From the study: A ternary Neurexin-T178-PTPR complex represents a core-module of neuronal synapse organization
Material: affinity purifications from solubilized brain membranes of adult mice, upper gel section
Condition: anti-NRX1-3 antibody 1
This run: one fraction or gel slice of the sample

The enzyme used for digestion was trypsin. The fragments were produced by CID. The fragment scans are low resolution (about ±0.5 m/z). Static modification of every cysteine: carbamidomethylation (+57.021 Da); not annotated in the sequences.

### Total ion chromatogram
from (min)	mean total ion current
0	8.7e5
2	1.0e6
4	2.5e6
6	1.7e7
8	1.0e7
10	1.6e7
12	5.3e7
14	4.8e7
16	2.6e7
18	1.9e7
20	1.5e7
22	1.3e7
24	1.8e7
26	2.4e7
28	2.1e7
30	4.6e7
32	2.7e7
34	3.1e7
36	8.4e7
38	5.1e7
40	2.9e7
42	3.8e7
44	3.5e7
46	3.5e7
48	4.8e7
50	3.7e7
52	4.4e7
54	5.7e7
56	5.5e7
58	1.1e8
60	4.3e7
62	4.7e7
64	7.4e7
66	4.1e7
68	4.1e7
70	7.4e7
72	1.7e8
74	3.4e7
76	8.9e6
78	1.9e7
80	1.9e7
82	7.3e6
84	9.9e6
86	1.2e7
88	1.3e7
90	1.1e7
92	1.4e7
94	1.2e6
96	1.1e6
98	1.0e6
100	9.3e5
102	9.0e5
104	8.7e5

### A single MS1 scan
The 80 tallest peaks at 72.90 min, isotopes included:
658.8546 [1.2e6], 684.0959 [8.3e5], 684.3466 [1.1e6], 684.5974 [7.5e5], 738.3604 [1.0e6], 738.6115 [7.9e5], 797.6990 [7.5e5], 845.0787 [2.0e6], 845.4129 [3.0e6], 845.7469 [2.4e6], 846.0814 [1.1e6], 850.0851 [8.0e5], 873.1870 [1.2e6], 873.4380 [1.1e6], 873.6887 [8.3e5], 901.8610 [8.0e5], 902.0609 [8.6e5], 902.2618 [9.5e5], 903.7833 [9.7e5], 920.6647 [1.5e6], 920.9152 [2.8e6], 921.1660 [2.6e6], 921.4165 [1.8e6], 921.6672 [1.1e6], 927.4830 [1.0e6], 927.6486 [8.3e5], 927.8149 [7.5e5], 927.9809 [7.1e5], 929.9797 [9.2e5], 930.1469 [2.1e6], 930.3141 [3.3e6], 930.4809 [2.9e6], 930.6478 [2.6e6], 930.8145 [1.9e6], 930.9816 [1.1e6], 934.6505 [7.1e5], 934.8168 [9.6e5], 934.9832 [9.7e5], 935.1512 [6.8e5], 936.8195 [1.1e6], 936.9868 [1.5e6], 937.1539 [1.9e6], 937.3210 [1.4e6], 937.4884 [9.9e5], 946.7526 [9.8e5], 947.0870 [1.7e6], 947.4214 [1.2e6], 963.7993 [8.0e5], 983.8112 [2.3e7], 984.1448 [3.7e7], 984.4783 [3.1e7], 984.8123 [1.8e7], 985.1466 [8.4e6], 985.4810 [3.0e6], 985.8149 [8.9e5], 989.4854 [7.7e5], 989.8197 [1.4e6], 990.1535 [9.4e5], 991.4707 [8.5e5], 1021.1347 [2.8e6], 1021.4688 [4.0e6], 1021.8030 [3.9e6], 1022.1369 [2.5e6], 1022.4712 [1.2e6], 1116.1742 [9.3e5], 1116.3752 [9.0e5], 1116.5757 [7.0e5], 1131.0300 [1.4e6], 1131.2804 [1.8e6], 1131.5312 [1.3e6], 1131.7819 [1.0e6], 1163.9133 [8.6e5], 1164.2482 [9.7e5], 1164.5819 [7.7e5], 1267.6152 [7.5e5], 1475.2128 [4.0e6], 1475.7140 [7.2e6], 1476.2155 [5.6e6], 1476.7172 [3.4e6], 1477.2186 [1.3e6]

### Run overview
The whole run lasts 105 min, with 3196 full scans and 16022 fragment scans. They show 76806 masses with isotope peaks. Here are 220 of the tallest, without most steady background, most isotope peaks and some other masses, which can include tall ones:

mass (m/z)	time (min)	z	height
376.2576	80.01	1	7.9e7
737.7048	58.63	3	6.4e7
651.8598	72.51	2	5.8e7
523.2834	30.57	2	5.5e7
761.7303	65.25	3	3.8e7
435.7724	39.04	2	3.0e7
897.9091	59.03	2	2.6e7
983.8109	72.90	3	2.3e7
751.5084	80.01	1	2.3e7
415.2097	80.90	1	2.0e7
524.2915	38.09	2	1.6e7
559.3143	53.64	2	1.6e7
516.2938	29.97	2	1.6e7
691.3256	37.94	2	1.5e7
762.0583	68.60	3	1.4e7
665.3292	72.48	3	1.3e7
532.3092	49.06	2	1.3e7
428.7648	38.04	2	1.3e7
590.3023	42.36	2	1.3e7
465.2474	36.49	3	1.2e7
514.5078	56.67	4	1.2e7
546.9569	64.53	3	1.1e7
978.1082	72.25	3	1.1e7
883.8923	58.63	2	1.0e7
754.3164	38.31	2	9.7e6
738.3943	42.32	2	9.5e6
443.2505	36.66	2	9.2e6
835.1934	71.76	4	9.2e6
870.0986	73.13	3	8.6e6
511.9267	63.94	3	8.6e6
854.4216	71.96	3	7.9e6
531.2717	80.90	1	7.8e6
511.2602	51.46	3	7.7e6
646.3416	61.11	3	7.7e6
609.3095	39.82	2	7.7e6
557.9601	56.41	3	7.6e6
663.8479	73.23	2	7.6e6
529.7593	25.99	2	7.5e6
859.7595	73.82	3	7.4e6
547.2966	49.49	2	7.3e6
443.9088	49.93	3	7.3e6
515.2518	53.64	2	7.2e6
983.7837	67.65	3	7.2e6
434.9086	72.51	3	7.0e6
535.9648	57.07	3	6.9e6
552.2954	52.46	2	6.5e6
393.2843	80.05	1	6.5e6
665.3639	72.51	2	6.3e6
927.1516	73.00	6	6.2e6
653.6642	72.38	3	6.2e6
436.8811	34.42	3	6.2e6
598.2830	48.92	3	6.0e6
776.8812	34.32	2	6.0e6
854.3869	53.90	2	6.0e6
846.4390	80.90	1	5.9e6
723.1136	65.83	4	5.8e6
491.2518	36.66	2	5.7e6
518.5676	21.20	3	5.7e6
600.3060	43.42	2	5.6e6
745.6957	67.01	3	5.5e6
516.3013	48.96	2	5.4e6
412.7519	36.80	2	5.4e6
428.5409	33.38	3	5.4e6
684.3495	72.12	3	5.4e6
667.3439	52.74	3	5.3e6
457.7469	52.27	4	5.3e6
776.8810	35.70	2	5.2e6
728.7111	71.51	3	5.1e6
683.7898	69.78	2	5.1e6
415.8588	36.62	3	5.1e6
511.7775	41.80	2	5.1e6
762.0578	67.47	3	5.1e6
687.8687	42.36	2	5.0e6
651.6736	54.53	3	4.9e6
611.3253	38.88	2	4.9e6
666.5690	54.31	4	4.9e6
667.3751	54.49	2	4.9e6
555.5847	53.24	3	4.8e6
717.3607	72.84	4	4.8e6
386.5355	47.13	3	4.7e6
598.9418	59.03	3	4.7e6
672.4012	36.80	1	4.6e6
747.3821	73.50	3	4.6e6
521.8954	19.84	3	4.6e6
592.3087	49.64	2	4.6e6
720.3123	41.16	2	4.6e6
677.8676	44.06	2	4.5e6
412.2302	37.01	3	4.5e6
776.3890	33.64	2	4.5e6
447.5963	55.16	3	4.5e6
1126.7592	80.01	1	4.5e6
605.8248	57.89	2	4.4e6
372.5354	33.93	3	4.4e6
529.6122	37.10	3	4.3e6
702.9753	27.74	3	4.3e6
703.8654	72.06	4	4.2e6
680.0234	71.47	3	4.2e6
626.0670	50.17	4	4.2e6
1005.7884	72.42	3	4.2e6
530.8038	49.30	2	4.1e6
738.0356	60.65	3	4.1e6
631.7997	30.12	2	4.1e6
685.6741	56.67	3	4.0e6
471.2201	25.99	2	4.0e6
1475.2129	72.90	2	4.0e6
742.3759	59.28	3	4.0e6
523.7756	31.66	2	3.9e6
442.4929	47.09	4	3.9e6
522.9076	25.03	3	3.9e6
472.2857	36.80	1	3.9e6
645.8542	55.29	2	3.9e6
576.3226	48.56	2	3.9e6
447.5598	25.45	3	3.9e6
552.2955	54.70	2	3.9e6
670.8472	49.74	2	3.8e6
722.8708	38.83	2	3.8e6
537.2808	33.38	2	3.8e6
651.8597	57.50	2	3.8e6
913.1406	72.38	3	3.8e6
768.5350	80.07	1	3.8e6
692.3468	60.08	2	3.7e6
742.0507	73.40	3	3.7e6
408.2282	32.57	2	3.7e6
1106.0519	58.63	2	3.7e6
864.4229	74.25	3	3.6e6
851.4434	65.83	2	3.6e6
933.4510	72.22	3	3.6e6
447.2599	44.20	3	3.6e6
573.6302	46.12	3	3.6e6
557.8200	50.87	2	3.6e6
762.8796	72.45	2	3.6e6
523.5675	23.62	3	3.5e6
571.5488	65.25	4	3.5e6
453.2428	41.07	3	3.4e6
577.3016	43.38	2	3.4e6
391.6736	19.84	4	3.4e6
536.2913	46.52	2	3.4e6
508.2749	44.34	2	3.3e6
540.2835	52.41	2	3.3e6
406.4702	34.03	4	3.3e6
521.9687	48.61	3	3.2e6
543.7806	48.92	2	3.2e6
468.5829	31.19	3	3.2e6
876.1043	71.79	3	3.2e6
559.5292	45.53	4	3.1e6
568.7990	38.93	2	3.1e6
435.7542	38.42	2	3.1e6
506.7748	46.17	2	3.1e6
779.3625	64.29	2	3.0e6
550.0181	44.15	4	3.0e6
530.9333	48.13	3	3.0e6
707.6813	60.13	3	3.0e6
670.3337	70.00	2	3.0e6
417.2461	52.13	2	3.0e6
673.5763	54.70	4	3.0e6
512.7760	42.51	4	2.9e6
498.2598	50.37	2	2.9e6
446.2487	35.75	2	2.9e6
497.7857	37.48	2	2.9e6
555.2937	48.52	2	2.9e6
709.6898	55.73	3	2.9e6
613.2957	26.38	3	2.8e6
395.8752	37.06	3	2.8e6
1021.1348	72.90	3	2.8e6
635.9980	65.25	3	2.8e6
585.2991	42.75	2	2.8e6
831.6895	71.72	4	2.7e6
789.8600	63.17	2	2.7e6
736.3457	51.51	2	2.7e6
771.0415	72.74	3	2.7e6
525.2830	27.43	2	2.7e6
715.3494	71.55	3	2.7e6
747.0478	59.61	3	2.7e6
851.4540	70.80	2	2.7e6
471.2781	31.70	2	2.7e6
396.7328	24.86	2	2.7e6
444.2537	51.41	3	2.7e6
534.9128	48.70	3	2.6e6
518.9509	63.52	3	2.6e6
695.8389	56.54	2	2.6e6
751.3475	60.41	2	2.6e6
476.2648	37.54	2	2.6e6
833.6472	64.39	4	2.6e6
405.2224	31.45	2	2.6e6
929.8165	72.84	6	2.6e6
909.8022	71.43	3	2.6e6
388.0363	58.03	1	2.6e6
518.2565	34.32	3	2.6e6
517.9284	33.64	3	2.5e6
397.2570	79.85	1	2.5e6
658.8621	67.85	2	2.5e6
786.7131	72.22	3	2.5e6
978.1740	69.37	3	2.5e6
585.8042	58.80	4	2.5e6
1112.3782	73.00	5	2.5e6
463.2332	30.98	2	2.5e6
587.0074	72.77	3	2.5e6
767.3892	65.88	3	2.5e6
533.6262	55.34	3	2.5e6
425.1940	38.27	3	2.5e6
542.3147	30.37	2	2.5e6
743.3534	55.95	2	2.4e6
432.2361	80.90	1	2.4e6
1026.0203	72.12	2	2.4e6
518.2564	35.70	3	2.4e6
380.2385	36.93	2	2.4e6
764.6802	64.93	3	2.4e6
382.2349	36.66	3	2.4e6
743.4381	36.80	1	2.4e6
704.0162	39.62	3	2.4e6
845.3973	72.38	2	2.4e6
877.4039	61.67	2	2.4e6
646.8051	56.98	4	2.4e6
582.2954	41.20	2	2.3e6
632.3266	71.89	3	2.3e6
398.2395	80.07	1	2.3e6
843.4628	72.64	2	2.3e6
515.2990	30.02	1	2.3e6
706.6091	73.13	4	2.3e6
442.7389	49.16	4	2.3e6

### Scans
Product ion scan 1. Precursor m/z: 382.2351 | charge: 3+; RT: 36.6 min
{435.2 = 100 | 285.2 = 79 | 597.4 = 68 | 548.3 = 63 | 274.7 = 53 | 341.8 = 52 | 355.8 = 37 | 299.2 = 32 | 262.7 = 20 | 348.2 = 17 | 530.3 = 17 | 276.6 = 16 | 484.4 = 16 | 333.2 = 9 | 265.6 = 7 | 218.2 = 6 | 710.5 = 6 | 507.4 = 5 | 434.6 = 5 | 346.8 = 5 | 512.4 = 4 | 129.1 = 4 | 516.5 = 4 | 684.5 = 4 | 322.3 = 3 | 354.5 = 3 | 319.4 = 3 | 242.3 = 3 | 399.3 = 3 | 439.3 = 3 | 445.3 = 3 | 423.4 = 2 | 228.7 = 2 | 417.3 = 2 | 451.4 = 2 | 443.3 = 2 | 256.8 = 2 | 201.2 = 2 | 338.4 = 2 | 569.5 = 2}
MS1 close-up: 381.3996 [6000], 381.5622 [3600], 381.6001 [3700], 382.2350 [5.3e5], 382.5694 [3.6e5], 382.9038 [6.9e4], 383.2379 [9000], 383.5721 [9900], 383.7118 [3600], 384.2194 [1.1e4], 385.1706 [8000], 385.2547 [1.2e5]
Ions assigned: 348.2 y3 +SNK; 435.2 y4 +S; 218.2 y4^2+; 548.3 y5 +L; 274.7 y5^2+; 516.5 y9^2+; 242.3 b2 +LK; 484.4 b4 +EL; 597.4 b5 +I; 299.2 b5^2+; 710.5 b6 +L; 355.8 b6^2+; 399.3 b7^2+ +S; 129.1 y1-18; 417.3 y4-18; 530.3 y5-18; 346.8 b6-18^2+
Hits:
- LKELILSSNK, probability 99%

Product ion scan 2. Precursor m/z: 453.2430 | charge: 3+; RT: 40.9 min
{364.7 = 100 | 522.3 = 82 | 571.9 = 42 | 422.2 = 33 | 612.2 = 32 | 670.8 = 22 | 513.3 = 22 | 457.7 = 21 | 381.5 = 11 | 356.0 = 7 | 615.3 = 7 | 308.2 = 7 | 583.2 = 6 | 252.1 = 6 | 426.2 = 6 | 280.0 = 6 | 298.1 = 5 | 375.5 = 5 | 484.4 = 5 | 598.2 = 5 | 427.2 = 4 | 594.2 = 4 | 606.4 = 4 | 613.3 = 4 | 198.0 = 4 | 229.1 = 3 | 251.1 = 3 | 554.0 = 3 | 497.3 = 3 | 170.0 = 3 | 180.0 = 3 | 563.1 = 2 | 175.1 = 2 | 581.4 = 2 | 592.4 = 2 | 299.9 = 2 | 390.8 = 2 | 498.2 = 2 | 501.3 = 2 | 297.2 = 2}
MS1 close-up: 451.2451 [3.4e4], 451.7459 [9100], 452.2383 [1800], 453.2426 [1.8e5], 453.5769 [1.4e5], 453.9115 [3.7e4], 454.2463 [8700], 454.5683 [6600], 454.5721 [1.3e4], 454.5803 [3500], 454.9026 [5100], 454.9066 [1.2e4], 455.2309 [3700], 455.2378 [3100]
Ions assigned: 175.1 y1 +R; 501.3 y4 +GLR; 364.7 y6^2+ +IN; 422.2 y7^2+ +D; 522.3 y9^2+ +EA; 571.9 y10^2+ +V; 381.5 y10^3+; 592.4 b11^2+; 513.3 y9-18^2+; 497.3 b5-18; 612.2 b6-18; 457.7 y8^2+ or b9^2+
Hits:
- QSVEADINGLRR, probability 99%

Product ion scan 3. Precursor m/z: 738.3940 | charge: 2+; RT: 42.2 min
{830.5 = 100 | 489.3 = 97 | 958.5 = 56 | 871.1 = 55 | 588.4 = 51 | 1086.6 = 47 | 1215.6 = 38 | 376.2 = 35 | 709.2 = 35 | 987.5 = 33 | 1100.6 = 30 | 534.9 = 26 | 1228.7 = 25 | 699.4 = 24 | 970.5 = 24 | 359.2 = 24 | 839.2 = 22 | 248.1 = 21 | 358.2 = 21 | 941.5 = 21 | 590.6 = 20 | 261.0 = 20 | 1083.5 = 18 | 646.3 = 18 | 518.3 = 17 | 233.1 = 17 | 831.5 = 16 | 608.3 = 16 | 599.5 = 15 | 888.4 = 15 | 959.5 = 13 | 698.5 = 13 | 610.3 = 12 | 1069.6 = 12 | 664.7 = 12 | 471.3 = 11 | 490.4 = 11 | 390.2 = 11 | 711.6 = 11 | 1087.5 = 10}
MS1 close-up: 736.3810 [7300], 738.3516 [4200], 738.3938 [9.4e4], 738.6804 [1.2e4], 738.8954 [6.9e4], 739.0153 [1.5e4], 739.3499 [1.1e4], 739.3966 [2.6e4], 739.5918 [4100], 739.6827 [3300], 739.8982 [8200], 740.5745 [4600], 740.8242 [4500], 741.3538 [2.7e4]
Ions assigned: 248.1 y2 +TK; 376.2 y3 +Q; 489.3 y4 +L; 588.4 y5 +V; 830.5 y7 +NQ; 958.5 y8 +Q; 1086.6 y9 +Q; 1215.6 y10 +E; 608.3 y10^2+; 261.0 b2 +FL; 390.2 b3 +E; 518.3 b4 +Q; 646.3 b5 +Q; 888.4 b7 +NQ; 987.5 b8 +V; 1100.6 b9 +L; 1228.7 b10 +Q; 358.2 y3-18; 471.3 y4-18; 699.4 y6-17; 941.5 y8-17; 1069.6 y9-17; 534.9 y9-18^2+; 599.5 y10-18^2+; 970.5 b8-17; 1083.5 b9-17; 233.1 a2; 359.2 y3-17 or y6^2+; 490.4 y4 M+1; 831.5 y7 M+1; 959.5 y8 M+1; 1087.5 y9 M+1
Hits:
- FLEQQNQVLQTK, probability 99%

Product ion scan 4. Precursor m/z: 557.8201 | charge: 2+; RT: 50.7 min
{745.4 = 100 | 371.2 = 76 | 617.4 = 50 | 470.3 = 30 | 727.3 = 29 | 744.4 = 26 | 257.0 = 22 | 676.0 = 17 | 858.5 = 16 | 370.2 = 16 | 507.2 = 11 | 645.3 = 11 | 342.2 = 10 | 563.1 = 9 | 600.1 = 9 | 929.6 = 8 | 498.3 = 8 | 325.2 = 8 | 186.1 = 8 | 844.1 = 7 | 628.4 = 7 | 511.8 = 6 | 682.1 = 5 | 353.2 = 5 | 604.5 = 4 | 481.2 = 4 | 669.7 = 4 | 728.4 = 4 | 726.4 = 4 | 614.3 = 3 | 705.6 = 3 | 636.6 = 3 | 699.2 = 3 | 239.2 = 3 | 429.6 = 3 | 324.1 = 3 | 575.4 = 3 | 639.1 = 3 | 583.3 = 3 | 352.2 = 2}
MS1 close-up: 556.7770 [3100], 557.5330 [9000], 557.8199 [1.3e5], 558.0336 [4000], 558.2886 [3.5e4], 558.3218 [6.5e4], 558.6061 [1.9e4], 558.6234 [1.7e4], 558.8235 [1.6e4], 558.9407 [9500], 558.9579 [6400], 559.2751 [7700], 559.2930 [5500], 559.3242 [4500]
Ions assigned: 371.2 y3 +PVR; 470.3 y4 +V; 617.4 y5 +F; 745.4 y6 +Q; 858.5 y7 +I; 929.6 y8 +A; 186.1 b2 +AN; 257.0 b3 +A; 370.2 b4 +I; 498.3 b5 +Q; 645.3 b6 +F; 744.4 b7 +V; 239.2 b3-18; 352.2 b4-18; 481.2 b5-17; 628.4 b6-17; 726.4 b7-18; 727.3 b7-17; 342.2 a4
Hits:
- ANAIQFVPVR, probability 99%

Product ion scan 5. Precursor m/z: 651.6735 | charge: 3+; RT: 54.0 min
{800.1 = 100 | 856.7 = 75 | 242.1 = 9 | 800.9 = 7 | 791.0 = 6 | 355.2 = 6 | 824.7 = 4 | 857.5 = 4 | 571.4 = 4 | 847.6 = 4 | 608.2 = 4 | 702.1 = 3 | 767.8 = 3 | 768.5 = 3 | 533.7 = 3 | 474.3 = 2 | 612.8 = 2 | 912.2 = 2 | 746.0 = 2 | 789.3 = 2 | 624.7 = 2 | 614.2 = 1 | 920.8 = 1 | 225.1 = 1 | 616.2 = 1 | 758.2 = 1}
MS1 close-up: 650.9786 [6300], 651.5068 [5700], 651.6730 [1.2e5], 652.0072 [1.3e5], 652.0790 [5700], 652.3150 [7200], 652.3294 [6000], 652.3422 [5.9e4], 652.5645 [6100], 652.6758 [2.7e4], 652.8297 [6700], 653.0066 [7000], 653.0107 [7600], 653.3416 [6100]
Ions assigned: 474.3 y4; 702.1 y12^2+; 800.1 y14^2+ +PV; 533.7 y14^3+; 856.7 y15^2+ +L; 242.1 b2 +IQ; 355.2 b3 +L; 791.0 y14-18^2+; 847.6 y15-18^2+
Hits:
- IQLPVVM(+15.99)HTEAEDVSLR, probability 90%

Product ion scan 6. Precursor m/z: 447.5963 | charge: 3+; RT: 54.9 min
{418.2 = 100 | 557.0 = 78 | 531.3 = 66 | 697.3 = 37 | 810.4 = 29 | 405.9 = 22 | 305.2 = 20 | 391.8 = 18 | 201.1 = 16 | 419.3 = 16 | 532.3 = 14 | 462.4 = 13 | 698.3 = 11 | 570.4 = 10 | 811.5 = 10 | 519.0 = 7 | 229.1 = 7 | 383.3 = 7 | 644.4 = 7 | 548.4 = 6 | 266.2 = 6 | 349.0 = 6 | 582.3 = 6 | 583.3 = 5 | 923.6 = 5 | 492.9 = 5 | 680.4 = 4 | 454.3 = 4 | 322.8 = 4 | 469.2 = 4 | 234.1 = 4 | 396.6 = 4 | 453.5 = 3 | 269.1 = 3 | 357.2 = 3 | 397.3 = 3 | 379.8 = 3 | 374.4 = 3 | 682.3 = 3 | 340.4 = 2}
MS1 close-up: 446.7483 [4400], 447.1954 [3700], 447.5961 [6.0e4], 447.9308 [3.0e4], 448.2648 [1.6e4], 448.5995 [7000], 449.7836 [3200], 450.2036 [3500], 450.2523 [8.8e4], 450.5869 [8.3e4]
Ions assigned: 234.1 y2 +SK; 305.2 y3 +A; 418.2 y4 +L; 531.3 y5 +L; 266.2 y5^2+; 644.4 y6 +L; 322.8 y6^2+; 379.8 y7^2+ +N; 492.9 y9^2+ +PE; 557.0 y10^2+ +K; 229.1 b2 +DL; 357.2 b3 +K; 454.3 b4 +P; 583.3 b5 +E; 697.3 b6 +N; 810.4 b7 +L; 405.9 b7^2+; 923.6 b8 +L; 462.4 b8^2+; 519.0 b9^2+ +L; 201.1 a2; 419.3 y4 M+1; 532.3 y5 M+1; 698.3 b6 M+1; 811.5 b7 M+1
Hits:
- DLKPENLLLASK, probability 99%

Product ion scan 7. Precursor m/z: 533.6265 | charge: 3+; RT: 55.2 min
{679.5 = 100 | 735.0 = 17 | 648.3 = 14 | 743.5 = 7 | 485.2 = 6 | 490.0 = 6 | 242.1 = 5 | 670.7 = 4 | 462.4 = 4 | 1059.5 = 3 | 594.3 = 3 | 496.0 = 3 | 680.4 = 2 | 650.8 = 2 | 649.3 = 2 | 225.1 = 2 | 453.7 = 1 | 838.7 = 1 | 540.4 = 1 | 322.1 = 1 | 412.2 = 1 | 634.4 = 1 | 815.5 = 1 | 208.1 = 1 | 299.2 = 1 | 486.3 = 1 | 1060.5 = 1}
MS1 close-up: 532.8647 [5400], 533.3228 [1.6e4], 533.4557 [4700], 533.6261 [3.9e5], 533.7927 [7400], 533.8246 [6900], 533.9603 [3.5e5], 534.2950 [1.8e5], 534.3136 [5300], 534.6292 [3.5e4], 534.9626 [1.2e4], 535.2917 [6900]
Ions assigned: 322.1 y2 +FR; 485.2 y3 +Y; 648.3 y4 +Y; 1059.5 y8; 594.3 y9^2+ +K; 650.8 y10^2+ +L; 679.5 y11^2+ +G; 496.0 y12^3+ +Q; 242.1 b2 +LQ; 299.2 b3 +G; 412.2 b4 +L; 540.4 b5 +K; 486.3 y3 M+1; 649.3 y4 M+1; 1060.5 y8 M+1
Hits:
- LQGLKPNSLYYFR, probability 99%

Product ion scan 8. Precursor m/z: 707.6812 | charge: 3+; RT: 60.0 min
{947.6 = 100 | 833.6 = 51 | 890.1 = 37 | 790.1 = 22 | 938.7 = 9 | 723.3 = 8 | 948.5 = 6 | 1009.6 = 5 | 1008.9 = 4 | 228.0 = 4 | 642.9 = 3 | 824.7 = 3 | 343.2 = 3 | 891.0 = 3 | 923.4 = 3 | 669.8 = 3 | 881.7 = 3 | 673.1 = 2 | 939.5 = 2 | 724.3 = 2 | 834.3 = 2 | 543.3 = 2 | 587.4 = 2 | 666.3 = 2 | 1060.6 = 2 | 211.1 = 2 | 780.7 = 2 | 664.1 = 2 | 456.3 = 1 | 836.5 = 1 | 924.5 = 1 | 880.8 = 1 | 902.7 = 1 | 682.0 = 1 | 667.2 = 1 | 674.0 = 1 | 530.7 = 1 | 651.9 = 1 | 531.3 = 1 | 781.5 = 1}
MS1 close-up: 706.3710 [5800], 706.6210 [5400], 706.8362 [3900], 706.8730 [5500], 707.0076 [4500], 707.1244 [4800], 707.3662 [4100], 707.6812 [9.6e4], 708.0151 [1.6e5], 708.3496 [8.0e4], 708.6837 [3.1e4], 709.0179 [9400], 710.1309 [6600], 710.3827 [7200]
Ions assigned: 723.3 y6; 923.4 y8 +SL; 1060.6 y9 +H; 587.4 y10^2+ +L; 790.1 y13^2+ +YNQ; 833.6 y14^2+ +S; 890.1 y15^2+ +L; 947.6 y16^2+ +D; 669.8 y17^3+ +L; 228.0 b2 +NL; 343.2 b3 +D; 456.3 b4 +L; 543.3 b5 +S; 948.5 b8 +YNQ; 938.7 y16-18^2+; 724.3 y6 M+1; 924.5 y8 M+1
Hits:
- NLDLSYNQLHSLGSEQFR, probability 99%

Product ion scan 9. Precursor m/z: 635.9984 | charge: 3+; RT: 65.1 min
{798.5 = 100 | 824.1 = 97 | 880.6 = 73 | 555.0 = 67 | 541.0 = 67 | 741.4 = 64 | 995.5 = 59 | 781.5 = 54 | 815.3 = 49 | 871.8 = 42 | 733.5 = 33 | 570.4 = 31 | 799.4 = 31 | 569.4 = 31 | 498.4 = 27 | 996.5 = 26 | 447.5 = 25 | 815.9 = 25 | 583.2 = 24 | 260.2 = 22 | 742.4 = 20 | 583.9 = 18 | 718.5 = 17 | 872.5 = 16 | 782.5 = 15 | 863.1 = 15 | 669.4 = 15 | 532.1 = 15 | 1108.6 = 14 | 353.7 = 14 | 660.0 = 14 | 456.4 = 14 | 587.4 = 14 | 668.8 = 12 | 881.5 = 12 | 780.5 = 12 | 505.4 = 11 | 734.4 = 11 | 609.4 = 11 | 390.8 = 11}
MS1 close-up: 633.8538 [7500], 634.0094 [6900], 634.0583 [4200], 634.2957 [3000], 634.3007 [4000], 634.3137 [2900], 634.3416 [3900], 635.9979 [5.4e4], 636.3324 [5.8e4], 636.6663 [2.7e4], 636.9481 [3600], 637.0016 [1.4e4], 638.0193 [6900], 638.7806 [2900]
Ions assigned: 260.2 y2 +IK; 570.4 y5 +PNV; 741.4 y7 +NG; 798.5 y8 +G; 587.4 y11^2+ +FDL; 718.5 y13^2+ +YV; 733.5 b6; 995.5 b8 +FD; 498.4 b8^2+; 1108.6 b9 +L; 555.0 b9^2+; 583.2 b10^2+ +G; 668.8 b12^2+ +NG; 824.1 b15^2+ +PNV; 880.6 b16^2+ +I; 609.4 y6-18; 660.0 b12-18^2+; 456.4 y9^2+ or y4-17; 734.4 b6 M+1; 742.4 y7 M+1; 799.4 y8 M+1; 996.5 b8 M+1
Hits:
- GYIHYVFDLGNGPNVIK, probability 99%

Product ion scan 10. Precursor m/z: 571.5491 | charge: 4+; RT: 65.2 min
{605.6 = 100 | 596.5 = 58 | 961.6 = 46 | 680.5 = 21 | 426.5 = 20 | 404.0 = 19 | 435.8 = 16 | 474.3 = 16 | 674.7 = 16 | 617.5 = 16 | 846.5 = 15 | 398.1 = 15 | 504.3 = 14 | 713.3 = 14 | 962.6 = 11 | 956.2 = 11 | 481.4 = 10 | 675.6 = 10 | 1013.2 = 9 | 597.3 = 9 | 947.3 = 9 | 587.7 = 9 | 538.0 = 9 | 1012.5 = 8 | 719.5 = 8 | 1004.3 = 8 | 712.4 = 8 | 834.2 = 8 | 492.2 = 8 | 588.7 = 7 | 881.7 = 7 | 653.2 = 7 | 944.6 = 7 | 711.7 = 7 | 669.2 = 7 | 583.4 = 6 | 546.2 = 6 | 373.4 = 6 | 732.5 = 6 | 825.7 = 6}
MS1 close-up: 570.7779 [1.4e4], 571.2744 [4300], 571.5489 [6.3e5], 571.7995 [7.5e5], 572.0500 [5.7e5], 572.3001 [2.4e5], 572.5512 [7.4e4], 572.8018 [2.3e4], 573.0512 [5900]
Ions assigned: 373.4 y3 +LIK; 504.3 y4 +M; 617.5 y5 +I; 732.5 y6 +D; 846.5 y7 +N; 961.6 y8 +D; 481.4 y8^2+; 538.0 y9^2+ +L; 605.6 b11^2+; 719.5 b13^2+ +LD; 834.2 b15^2+ +ND; 956.2 b17^2+ +IM; 1012.5 b18^2+ +L; 944.6 y8-17; 596.5 b11-18^2+; 962.6 y8 M+1
Hits:
- IITHPNFNGNTLDNDIMLIK, probability 99%

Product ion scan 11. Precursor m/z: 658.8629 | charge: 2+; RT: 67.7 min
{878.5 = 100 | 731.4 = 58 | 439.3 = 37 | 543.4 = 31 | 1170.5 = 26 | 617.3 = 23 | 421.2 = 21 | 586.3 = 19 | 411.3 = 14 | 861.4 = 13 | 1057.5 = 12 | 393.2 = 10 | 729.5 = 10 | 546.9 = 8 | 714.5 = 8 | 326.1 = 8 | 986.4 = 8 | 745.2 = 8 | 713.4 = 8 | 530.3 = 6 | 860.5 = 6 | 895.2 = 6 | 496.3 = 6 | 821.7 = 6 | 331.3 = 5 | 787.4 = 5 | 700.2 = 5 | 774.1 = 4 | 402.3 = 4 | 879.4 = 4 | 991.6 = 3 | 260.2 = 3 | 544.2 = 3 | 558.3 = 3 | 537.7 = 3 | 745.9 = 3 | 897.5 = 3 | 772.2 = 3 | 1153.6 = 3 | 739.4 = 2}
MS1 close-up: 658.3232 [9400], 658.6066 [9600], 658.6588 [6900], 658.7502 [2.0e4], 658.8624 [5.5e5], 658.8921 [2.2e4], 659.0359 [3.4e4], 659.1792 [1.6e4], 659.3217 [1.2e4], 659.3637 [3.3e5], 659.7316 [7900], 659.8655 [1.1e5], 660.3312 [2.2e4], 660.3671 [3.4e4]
Ions assigned: 260.2 y2 +IK; 331.3 y3 +A; 402.3 y4 +A; 530.3 y5 +Q; 617.3 y6 +S; 731.4 y7 +N; 878.5 y8 +F; 991.6 y9 +I; 496.3 y9^2+; 546.9 y10^2+ +T; 326.1 b3 +(-17.03)-QLT; 439.3 b4 +I; 586.3 b5 +F; 787.4 b7 +NS; 986.4 b9 +QA; 1057.5 b10 +A; 1170.5 b11 +I; 713.4 y7-18; 860.5 y8-18; 861.4 y8-17; 421.2 b4-18; 897.5 b8-18; 1153.6 b11-17; 411.3 a4; 558.3 a5; 879.4 y8 M+1
Hits:
- (-17.03)-QLTIFNSQAAIK, probability 99%

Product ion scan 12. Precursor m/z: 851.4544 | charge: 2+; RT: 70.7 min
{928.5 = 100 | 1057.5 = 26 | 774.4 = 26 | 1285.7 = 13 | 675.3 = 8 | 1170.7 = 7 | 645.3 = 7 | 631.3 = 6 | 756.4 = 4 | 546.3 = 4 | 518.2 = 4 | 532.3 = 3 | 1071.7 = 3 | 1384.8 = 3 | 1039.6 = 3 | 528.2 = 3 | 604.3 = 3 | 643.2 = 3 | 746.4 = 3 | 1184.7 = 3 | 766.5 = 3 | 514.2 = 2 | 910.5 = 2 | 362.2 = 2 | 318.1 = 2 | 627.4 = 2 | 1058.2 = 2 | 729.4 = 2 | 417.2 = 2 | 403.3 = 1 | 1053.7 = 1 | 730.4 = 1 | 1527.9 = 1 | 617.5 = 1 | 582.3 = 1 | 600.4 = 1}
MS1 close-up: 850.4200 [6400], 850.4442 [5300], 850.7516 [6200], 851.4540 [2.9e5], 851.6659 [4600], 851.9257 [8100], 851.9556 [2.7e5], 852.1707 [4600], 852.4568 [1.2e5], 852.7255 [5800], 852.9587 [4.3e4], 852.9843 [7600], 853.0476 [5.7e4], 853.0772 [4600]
Ions assigned: 403.3 y3 +EVR; 518.2 y4 +D; 631.3 y5 +I; 730.4 y6 +V; 928.5 y8 +PT; 1057.5 y9 +E; 1170.7 y10 +L; 1285.7 y11 +D; 643.2 y11^2+; 1384.8 y12 +V; 766.5 y13^2+ +F; 318.1 b3 +AVF; 417.2 b4 +V; 532.3 b5 +D; 645.3 b6 +L; 774.4 b7 +E; 1071.7 b10 +PTV; 1184.7 b11 +I; 1527.9 b14 +DEV; 910.5 y8-18; 1039.6 y9-18; 514.2 b5-18; 627.4 b6-18; 756.4 b7-18; 1053.7 b10-18; 746.4 a7
Hits:
- AVFVDLEPTVIDEVR, probability 99%

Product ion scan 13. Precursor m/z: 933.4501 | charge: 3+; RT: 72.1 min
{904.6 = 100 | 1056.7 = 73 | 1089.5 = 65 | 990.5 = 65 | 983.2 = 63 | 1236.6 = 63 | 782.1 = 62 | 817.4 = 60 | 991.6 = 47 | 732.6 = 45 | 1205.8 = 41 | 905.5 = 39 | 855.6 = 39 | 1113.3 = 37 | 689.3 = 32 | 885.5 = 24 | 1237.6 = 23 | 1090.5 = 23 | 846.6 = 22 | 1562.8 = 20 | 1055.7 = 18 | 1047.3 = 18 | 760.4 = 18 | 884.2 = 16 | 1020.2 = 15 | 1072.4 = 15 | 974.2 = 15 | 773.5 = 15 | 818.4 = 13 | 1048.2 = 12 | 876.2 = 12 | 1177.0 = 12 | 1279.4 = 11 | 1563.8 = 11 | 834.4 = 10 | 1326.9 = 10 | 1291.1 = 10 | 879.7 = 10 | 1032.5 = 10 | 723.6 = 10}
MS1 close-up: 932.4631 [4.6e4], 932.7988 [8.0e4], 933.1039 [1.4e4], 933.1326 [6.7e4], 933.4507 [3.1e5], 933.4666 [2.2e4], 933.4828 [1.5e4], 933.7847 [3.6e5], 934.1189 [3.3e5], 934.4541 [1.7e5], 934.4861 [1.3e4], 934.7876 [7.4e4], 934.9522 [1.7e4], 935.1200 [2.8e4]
Ions assigned: 689.3 y6; 760.4 y7 +A; 817.4 y8 +G; 1032.5 y10 +QS; 1089.5 y11 +G; 1236.6 y12 +F; 983.2 y18^2+; 1056.7 y19^2+ +F; 1113.3 y20^2+ +I; 1177.0 y21^2+ +Q; 1205.8 y22^2+ +G; 1279.4 y23^2+ +F; 885.5 y24^3+ +P; 834.4 b8; 990.5 b9 +R; 732.6 b13^2+; 1562.8 b14 +V; 782.1 b14^2+; 855.6 b15^2+ +F; 884.2 b16^2+ +G; 1020.2 b19^2+ +QSG; 1055.7 b20^2+ +A; 1291.1 b24^2+; 1326.9 b25^2+ +A; 974.2 y18-18^2+; 846.6 b15-18^2+; 904.6 y9 or y25^3+; 818.4 y8 M+1; 1090.5 y11 M+1; 1237.6 y12 M+1; 1563.8 b14 M+1
Hits:
- SGPFGQIFRPDNFVFGQSGAGNNWAK, probability 99%

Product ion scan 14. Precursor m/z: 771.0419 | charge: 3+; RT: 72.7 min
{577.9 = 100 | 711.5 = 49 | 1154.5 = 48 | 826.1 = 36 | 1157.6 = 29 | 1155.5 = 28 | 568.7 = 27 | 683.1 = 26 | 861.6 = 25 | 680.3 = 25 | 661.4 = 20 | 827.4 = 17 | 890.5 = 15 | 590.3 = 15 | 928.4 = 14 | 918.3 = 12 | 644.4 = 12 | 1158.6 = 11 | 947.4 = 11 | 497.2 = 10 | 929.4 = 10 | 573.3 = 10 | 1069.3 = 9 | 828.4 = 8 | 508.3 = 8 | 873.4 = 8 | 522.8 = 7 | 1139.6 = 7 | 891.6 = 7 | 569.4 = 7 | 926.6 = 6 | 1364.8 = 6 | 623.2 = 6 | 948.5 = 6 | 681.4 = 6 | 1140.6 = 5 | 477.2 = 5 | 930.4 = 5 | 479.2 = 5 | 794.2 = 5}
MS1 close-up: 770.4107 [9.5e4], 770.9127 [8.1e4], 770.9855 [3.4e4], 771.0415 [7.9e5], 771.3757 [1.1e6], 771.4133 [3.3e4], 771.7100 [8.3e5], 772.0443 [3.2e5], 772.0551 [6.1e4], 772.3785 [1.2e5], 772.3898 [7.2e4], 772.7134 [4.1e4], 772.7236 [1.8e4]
Ions assigned: 508.3 y3 +FWR; 623.2 y4 +D; 680.3 y5 +G; 827.4 y6 +F; 928.4 y7 +T; 1154.5 y9 +PE; 577.9 y9^2+; 1364.8 y11 +PL; 683.1 y11^2+; 711.5 y12^2+ +G; 826.1 y14^2+ +TQ; 861.6 y15^2+ +A; 918.3 y16^2+ +I; 477.2 b4; 590.3 b5 +I; 661.4 b6 +A; 890.5 b8 +TQ; 947.4 b9 +G; 522.8 b10^2+ +P; 1157.6 b11 +L; 1069.3 b19^2+; 573.3 b5-17; 644.4 b6-17; 873.4 b8-17; 1139.6 b11-18; 681.4 y5 M+1; 828.4 y6 M+1; 891.6 b8 M+1; 929.4 y7 M+1; 948.5 b9 M+1; 1155.5 y9 M+1; 1158.6 b11 M+1
Hits:
- QNAYIATQGPLPETFGDFWR, probability 99%

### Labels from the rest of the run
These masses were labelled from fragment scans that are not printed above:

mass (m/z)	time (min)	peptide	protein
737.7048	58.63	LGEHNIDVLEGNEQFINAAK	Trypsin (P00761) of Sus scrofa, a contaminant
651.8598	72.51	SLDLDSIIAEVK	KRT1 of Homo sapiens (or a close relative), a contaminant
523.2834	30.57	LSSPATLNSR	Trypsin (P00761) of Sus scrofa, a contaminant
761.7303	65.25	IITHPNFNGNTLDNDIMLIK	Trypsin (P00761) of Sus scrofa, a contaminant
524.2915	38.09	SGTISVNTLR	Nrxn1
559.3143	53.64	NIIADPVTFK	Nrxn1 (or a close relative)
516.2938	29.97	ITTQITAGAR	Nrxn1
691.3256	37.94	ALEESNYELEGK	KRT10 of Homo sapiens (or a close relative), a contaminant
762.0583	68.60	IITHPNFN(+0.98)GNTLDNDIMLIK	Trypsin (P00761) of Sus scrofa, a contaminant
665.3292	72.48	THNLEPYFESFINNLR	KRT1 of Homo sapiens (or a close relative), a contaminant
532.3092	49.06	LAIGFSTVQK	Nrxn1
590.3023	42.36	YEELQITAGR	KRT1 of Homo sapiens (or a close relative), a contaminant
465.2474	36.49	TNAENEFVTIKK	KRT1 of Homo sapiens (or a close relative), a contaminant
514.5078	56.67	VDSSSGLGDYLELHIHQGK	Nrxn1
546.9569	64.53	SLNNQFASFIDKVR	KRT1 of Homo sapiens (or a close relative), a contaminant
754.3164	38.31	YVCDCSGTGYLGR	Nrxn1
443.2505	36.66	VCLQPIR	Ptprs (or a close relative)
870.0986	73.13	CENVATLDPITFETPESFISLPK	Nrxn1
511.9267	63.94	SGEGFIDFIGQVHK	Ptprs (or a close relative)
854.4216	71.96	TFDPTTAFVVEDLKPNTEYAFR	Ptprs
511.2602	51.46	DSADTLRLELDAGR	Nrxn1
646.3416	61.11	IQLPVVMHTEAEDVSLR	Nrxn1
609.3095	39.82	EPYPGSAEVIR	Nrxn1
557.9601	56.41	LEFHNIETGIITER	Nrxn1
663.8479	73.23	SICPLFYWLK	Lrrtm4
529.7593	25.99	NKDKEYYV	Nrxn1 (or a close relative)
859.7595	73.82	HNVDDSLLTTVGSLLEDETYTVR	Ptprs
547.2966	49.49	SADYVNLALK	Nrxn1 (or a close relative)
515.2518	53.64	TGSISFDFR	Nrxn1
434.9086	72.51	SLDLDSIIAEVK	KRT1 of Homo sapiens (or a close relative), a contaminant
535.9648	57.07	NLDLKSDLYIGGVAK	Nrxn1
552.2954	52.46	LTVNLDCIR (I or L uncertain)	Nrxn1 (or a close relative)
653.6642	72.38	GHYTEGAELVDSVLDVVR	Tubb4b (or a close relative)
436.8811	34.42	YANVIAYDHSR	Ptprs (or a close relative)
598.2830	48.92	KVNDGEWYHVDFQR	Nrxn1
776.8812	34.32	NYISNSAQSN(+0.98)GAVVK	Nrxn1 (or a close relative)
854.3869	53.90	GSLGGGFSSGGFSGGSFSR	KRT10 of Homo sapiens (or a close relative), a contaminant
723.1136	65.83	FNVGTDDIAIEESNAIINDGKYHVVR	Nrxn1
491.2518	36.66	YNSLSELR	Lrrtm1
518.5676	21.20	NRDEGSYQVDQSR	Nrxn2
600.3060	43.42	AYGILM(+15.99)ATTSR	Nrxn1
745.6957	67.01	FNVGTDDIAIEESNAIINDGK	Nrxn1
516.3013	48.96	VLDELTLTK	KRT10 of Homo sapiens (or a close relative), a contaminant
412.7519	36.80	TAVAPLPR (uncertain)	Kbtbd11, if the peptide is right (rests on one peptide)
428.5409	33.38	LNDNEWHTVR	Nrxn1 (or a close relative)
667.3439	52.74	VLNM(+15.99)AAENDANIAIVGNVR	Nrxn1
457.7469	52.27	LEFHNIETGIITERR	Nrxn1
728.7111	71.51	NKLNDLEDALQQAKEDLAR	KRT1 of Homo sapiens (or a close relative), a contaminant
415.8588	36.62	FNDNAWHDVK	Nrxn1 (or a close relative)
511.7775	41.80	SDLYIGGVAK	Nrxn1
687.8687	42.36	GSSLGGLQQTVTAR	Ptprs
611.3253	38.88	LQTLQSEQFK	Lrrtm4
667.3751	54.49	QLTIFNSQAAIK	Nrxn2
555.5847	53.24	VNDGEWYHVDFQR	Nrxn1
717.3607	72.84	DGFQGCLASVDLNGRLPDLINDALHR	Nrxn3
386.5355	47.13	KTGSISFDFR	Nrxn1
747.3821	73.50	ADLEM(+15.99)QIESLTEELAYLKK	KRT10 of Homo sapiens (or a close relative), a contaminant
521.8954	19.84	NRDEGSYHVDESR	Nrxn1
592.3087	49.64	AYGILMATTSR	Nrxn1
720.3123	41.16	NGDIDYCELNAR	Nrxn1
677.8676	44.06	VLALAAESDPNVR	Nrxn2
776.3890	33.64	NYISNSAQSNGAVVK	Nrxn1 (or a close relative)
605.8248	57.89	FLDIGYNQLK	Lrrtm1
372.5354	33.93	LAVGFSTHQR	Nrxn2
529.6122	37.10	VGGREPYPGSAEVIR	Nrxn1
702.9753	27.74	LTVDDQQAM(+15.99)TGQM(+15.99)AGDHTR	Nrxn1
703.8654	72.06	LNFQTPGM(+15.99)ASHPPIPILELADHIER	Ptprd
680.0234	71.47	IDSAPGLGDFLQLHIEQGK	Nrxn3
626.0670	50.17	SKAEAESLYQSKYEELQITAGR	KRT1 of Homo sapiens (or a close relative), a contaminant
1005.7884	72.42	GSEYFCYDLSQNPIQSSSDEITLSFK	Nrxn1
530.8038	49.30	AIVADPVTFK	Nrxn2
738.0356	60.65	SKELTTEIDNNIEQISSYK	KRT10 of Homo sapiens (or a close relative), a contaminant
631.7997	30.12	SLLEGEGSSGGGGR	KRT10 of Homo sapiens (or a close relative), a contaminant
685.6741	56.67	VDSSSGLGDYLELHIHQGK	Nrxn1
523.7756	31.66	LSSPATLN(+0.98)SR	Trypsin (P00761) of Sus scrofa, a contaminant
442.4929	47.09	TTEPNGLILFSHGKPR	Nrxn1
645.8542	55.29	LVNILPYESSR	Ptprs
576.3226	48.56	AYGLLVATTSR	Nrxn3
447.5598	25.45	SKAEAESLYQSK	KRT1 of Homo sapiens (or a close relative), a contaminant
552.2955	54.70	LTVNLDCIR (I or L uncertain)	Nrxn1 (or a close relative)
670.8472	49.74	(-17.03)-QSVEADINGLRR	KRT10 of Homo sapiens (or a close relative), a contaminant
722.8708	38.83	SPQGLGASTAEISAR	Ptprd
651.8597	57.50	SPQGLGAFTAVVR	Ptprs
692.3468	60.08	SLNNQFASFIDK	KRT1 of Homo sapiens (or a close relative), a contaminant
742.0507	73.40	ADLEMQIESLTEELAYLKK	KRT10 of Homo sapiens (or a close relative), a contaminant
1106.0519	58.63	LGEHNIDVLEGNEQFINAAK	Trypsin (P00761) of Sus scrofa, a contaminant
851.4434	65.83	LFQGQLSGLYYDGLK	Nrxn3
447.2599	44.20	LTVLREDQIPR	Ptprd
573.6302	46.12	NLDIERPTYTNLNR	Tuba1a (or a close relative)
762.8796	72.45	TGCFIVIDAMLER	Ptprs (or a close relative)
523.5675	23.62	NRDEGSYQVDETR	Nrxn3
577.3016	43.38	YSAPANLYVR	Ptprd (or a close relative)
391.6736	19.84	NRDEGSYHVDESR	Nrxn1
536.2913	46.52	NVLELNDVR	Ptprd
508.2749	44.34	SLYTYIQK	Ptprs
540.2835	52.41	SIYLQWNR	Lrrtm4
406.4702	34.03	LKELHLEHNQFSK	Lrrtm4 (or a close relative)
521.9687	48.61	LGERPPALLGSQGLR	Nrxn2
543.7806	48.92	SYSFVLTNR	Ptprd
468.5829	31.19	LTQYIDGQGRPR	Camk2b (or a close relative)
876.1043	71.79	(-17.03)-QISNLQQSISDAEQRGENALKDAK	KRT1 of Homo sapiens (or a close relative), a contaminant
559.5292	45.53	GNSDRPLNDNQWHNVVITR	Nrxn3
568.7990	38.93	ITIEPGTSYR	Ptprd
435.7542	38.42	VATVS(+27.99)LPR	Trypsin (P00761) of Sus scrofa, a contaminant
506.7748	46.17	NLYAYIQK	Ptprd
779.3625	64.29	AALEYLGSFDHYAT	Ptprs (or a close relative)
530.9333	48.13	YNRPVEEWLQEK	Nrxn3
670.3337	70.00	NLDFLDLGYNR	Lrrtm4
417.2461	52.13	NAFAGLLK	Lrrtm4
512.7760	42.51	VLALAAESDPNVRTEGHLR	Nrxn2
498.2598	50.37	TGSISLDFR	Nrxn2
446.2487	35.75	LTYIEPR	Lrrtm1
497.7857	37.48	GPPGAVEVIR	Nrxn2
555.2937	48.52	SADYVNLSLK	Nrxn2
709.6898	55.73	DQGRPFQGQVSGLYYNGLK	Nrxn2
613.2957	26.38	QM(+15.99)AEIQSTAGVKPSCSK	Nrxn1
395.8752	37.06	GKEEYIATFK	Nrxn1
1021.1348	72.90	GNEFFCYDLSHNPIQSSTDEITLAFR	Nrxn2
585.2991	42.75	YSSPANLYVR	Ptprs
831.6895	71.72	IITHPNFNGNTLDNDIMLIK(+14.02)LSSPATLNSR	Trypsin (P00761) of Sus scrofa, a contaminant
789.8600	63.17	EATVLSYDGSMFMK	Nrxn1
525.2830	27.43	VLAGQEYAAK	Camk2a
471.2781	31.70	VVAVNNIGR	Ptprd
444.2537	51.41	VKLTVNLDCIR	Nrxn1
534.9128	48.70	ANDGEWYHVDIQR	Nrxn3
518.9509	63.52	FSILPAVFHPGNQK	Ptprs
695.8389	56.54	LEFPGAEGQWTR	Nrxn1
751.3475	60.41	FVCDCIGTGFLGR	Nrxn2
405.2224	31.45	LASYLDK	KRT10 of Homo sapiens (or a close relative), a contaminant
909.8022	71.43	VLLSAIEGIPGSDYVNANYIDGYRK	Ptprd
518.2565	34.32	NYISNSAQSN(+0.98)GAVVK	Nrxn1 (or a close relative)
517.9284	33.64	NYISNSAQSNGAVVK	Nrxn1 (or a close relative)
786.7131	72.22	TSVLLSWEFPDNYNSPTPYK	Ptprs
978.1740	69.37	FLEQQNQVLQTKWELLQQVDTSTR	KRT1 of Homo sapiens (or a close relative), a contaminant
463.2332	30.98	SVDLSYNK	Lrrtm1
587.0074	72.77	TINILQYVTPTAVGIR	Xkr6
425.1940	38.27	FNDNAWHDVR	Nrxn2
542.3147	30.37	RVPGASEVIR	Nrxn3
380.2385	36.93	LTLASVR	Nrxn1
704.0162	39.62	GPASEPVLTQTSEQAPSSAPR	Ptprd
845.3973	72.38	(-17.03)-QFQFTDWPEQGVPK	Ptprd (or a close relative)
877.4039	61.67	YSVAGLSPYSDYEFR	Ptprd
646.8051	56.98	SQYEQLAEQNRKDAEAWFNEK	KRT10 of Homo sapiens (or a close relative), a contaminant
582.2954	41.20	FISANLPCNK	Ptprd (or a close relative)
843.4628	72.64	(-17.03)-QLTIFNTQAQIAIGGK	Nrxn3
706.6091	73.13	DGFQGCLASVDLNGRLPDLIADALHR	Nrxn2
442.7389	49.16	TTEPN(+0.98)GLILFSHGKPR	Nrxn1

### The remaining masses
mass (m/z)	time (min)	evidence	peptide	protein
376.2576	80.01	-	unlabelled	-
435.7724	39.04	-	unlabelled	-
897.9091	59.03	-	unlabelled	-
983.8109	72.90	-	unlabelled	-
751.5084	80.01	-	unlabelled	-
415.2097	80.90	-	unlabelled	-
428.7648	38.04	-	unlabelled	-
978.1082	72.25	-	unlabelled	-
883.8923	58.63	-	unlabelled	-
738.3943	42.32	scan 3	FLEQQNQVLQTK	KRT1 of Homo sapiens (or a close relative), a contaminant
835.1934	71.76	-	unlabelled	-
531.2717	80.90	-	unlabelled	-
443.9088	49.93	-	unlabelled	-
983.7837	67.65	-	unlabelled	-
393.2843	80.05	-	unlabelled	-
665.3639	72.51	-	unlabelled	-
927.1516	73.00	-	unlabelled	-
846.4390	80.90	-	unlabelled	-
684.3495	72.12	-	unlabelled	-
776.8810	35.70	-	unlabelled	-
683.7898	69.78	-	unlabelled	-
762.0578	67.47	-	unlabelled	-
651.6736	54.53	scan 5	IQLPVVM(+15.99)HTEAEDVSLR	Nrxn1
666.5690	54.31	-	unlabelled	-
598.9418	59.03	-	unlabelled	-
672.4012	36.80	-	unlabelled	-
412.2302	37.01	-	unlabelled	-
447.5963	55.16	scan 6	DLKPENLLLASK	Camk2a (or a close relative)
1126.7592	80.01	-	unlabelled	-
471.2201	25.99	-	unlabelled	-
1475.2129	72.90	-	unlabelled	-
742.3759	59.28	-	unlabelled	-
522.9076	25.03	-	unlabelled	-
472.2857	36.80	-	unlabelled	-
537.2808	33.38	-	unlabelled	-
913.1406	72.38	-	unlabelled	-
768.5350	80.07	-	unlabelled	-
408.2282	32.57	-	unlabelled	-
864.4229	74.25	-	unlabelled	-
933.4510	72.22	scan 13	SGPFGQIFRPDNFVFGQSGAGNNWAK	Tubb4b (or a close relative)
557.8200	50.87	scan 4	ANAIQFVPVR	Lrrtm1
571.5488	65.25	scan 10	IITHPNFNGNTLDNDIMLIK	Trypsin (P00761) of Sus scrofa, a contaminant
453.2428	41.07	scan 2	QSVEADINGLRR	KRT10 of Homo sapiens (or a close relative), a contaminant
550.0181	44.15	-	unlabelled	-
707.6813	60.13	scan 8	NLDLSYNQLHSLGSEQFR	Lrrtm3
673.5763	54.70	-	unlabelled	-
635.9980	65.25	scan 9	GYIHYVFDLGNGPNVIK	Nrxn3
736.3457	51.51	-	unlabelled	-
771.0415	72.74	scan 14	QNAYIATQGPLPETFGDFWR	Ptprs
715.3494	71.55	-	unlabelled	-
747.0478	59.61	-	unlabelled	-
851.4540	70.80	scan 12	AVFVDLEPTVIDEVR	Tuba1a (or a close relative)
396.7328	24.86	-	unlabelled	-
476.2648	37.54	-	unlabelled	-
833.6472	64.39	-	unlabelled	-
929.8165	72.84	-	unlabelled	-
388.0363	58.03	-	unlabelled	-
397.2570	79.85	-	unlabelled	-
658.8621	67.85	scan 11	(-17.03)-QLTIFNSQAAIK	Nrxn2
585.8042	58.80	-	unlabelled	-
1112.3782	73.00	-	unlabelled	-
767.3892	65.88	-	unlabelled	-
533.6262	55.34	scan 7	LQGLKPNSLYYFR	Ptprd
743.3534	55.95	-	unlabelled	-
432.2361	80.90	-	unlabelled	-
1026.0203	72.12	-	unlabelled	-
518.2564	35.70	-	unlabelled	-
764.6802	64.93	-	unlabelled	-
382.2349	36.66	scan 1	LKELILSSNK	Lrrtm4 (or a close relative)
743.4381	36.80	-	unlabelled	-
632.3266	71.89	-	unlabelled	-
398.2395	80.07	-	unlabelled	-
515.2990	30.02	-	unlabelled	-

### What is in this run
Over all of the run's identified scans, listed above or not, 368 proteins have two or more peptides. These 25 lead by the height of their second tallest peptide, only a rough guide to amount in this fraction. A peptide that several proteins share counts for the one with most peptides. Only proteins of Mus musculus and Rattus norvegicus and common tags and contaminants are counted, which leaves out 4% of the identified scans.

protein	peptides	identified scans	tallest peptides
Trypsin (P00761, Sus scrofa), a common contaminant	29	214	7.5e7 6.4e7 5.5e7
Neurexin-1 (Nrxn1, Q9CS84)	120	457	1.6e7 1.6e7 1.6e7
Keratin, type I cytoskeletal 10 (KRT10, P13645, Homo sapiens), a common contaminant	57	135	1.5e7 1.5e7 1.4e7
Keratin, type II cytoskeletal 1 (KRT1, P04264, Homo sapiens), a common contaminant	61	176	5.8e7 1.3e7 1.3e7
Receptor-type tyrosine-protein phosphatase S (Ptprs, B0V2N1)	110	251	9.2e6 8.6e6 7.9e6
Neurexin-2 (Nrxn2, E9Q7X7)	85	197	5.7e6 4.9e6 4.5e6
Leucine-rich repeat transmembrane neuronal protein 4 (Lrrtm4, Q80XG9)	32	58	7.6e6 4.9e6 3.3e6
Neurexin-3 (Nrxn3, Q6P9K9)	89	202	5.2e6 4.8e6 4.2e6
Leucine-rich repeat transmembrane neuronal protein 1 (Lrrtm1, Q8K377)	23	41	5.7e6 4.4e6 3.6e6
Receptor-type tyrosine-protein phosphatase delta (Ptprd, Q64487)	95	205	4.2e6 3.8e6 3.6e6
Tubulin beta-4B chain (Tubb4b, P68372)	39	108	6.2e6 3.6e6 2.1e6
Tubulin alpha-1A chain (Tuba1a, P68369) (or a close relative)	28	58	3.6e6 2.9e6 2.7e6
Calcium/calmodulin-dependent protein kinase type II subunit alpha (Camk2a, P11798)	35	78	4.5e6 2.8e6 2.7e6
Calcium/calmodulin-dependent protein kinase type II subunit beta (Camk2b, P28652)	23	48	3.2e6 2.2e6 1.9e6
Keratin, type I cytoskeletal 9 (KRT9, P35527, Homo sapiens), a common contaminant	28	52	2.2e6 2.1e6 1.4e6
Leucine-rich repeat transmembrane neuronal protein 3 (Lrrtm3, Q8BZ81)	24	37	3.0e6 1.9e6 1.7e6
Tubulin beta-2A chain (Tubb2a, Q7TMM9)	12	30	1.7e6 1.6e6 1.4e6
Keratin, type II cytoskeletal 2 epidermal (KRT2, P35908, Homo sapiens), a common contaminant	43	62	1.8e6 1.5e6 1.5e6
RCG47633, isoform CRA_c (rCG_47633, A6HZH7, Rattus norvegicus)	3	7	2.0e6 1.3e6 2.5e5
Unconventional myosin-Va (Myo5a, Q99104)	111	175	1.4e6 1.2e6 1.1e6
Excitatory amino acid transporter 1 (Slc1a3, P56564)	6	11	1.7e6 1.1e6 3.2e5
Vesicle-fusing ATPase (Nsf, P46460)	48	66	1.2e6 1.0e6 6.6e5
Spectrin alpha chain, non-erythrocytic 1 (Sptan1, P16546)	132	157	1.3e6 9.1e5 5.1e5
Gephyrin (Gphn, Q8BUV3)	33	51	1.9e6 9.1e5 7.8e5
ATP synthase F(1) complex subunit alpha, mitochondrial (Atp5f1a, Q03265)	29	37	1.2e6 9.0e5 7.5e5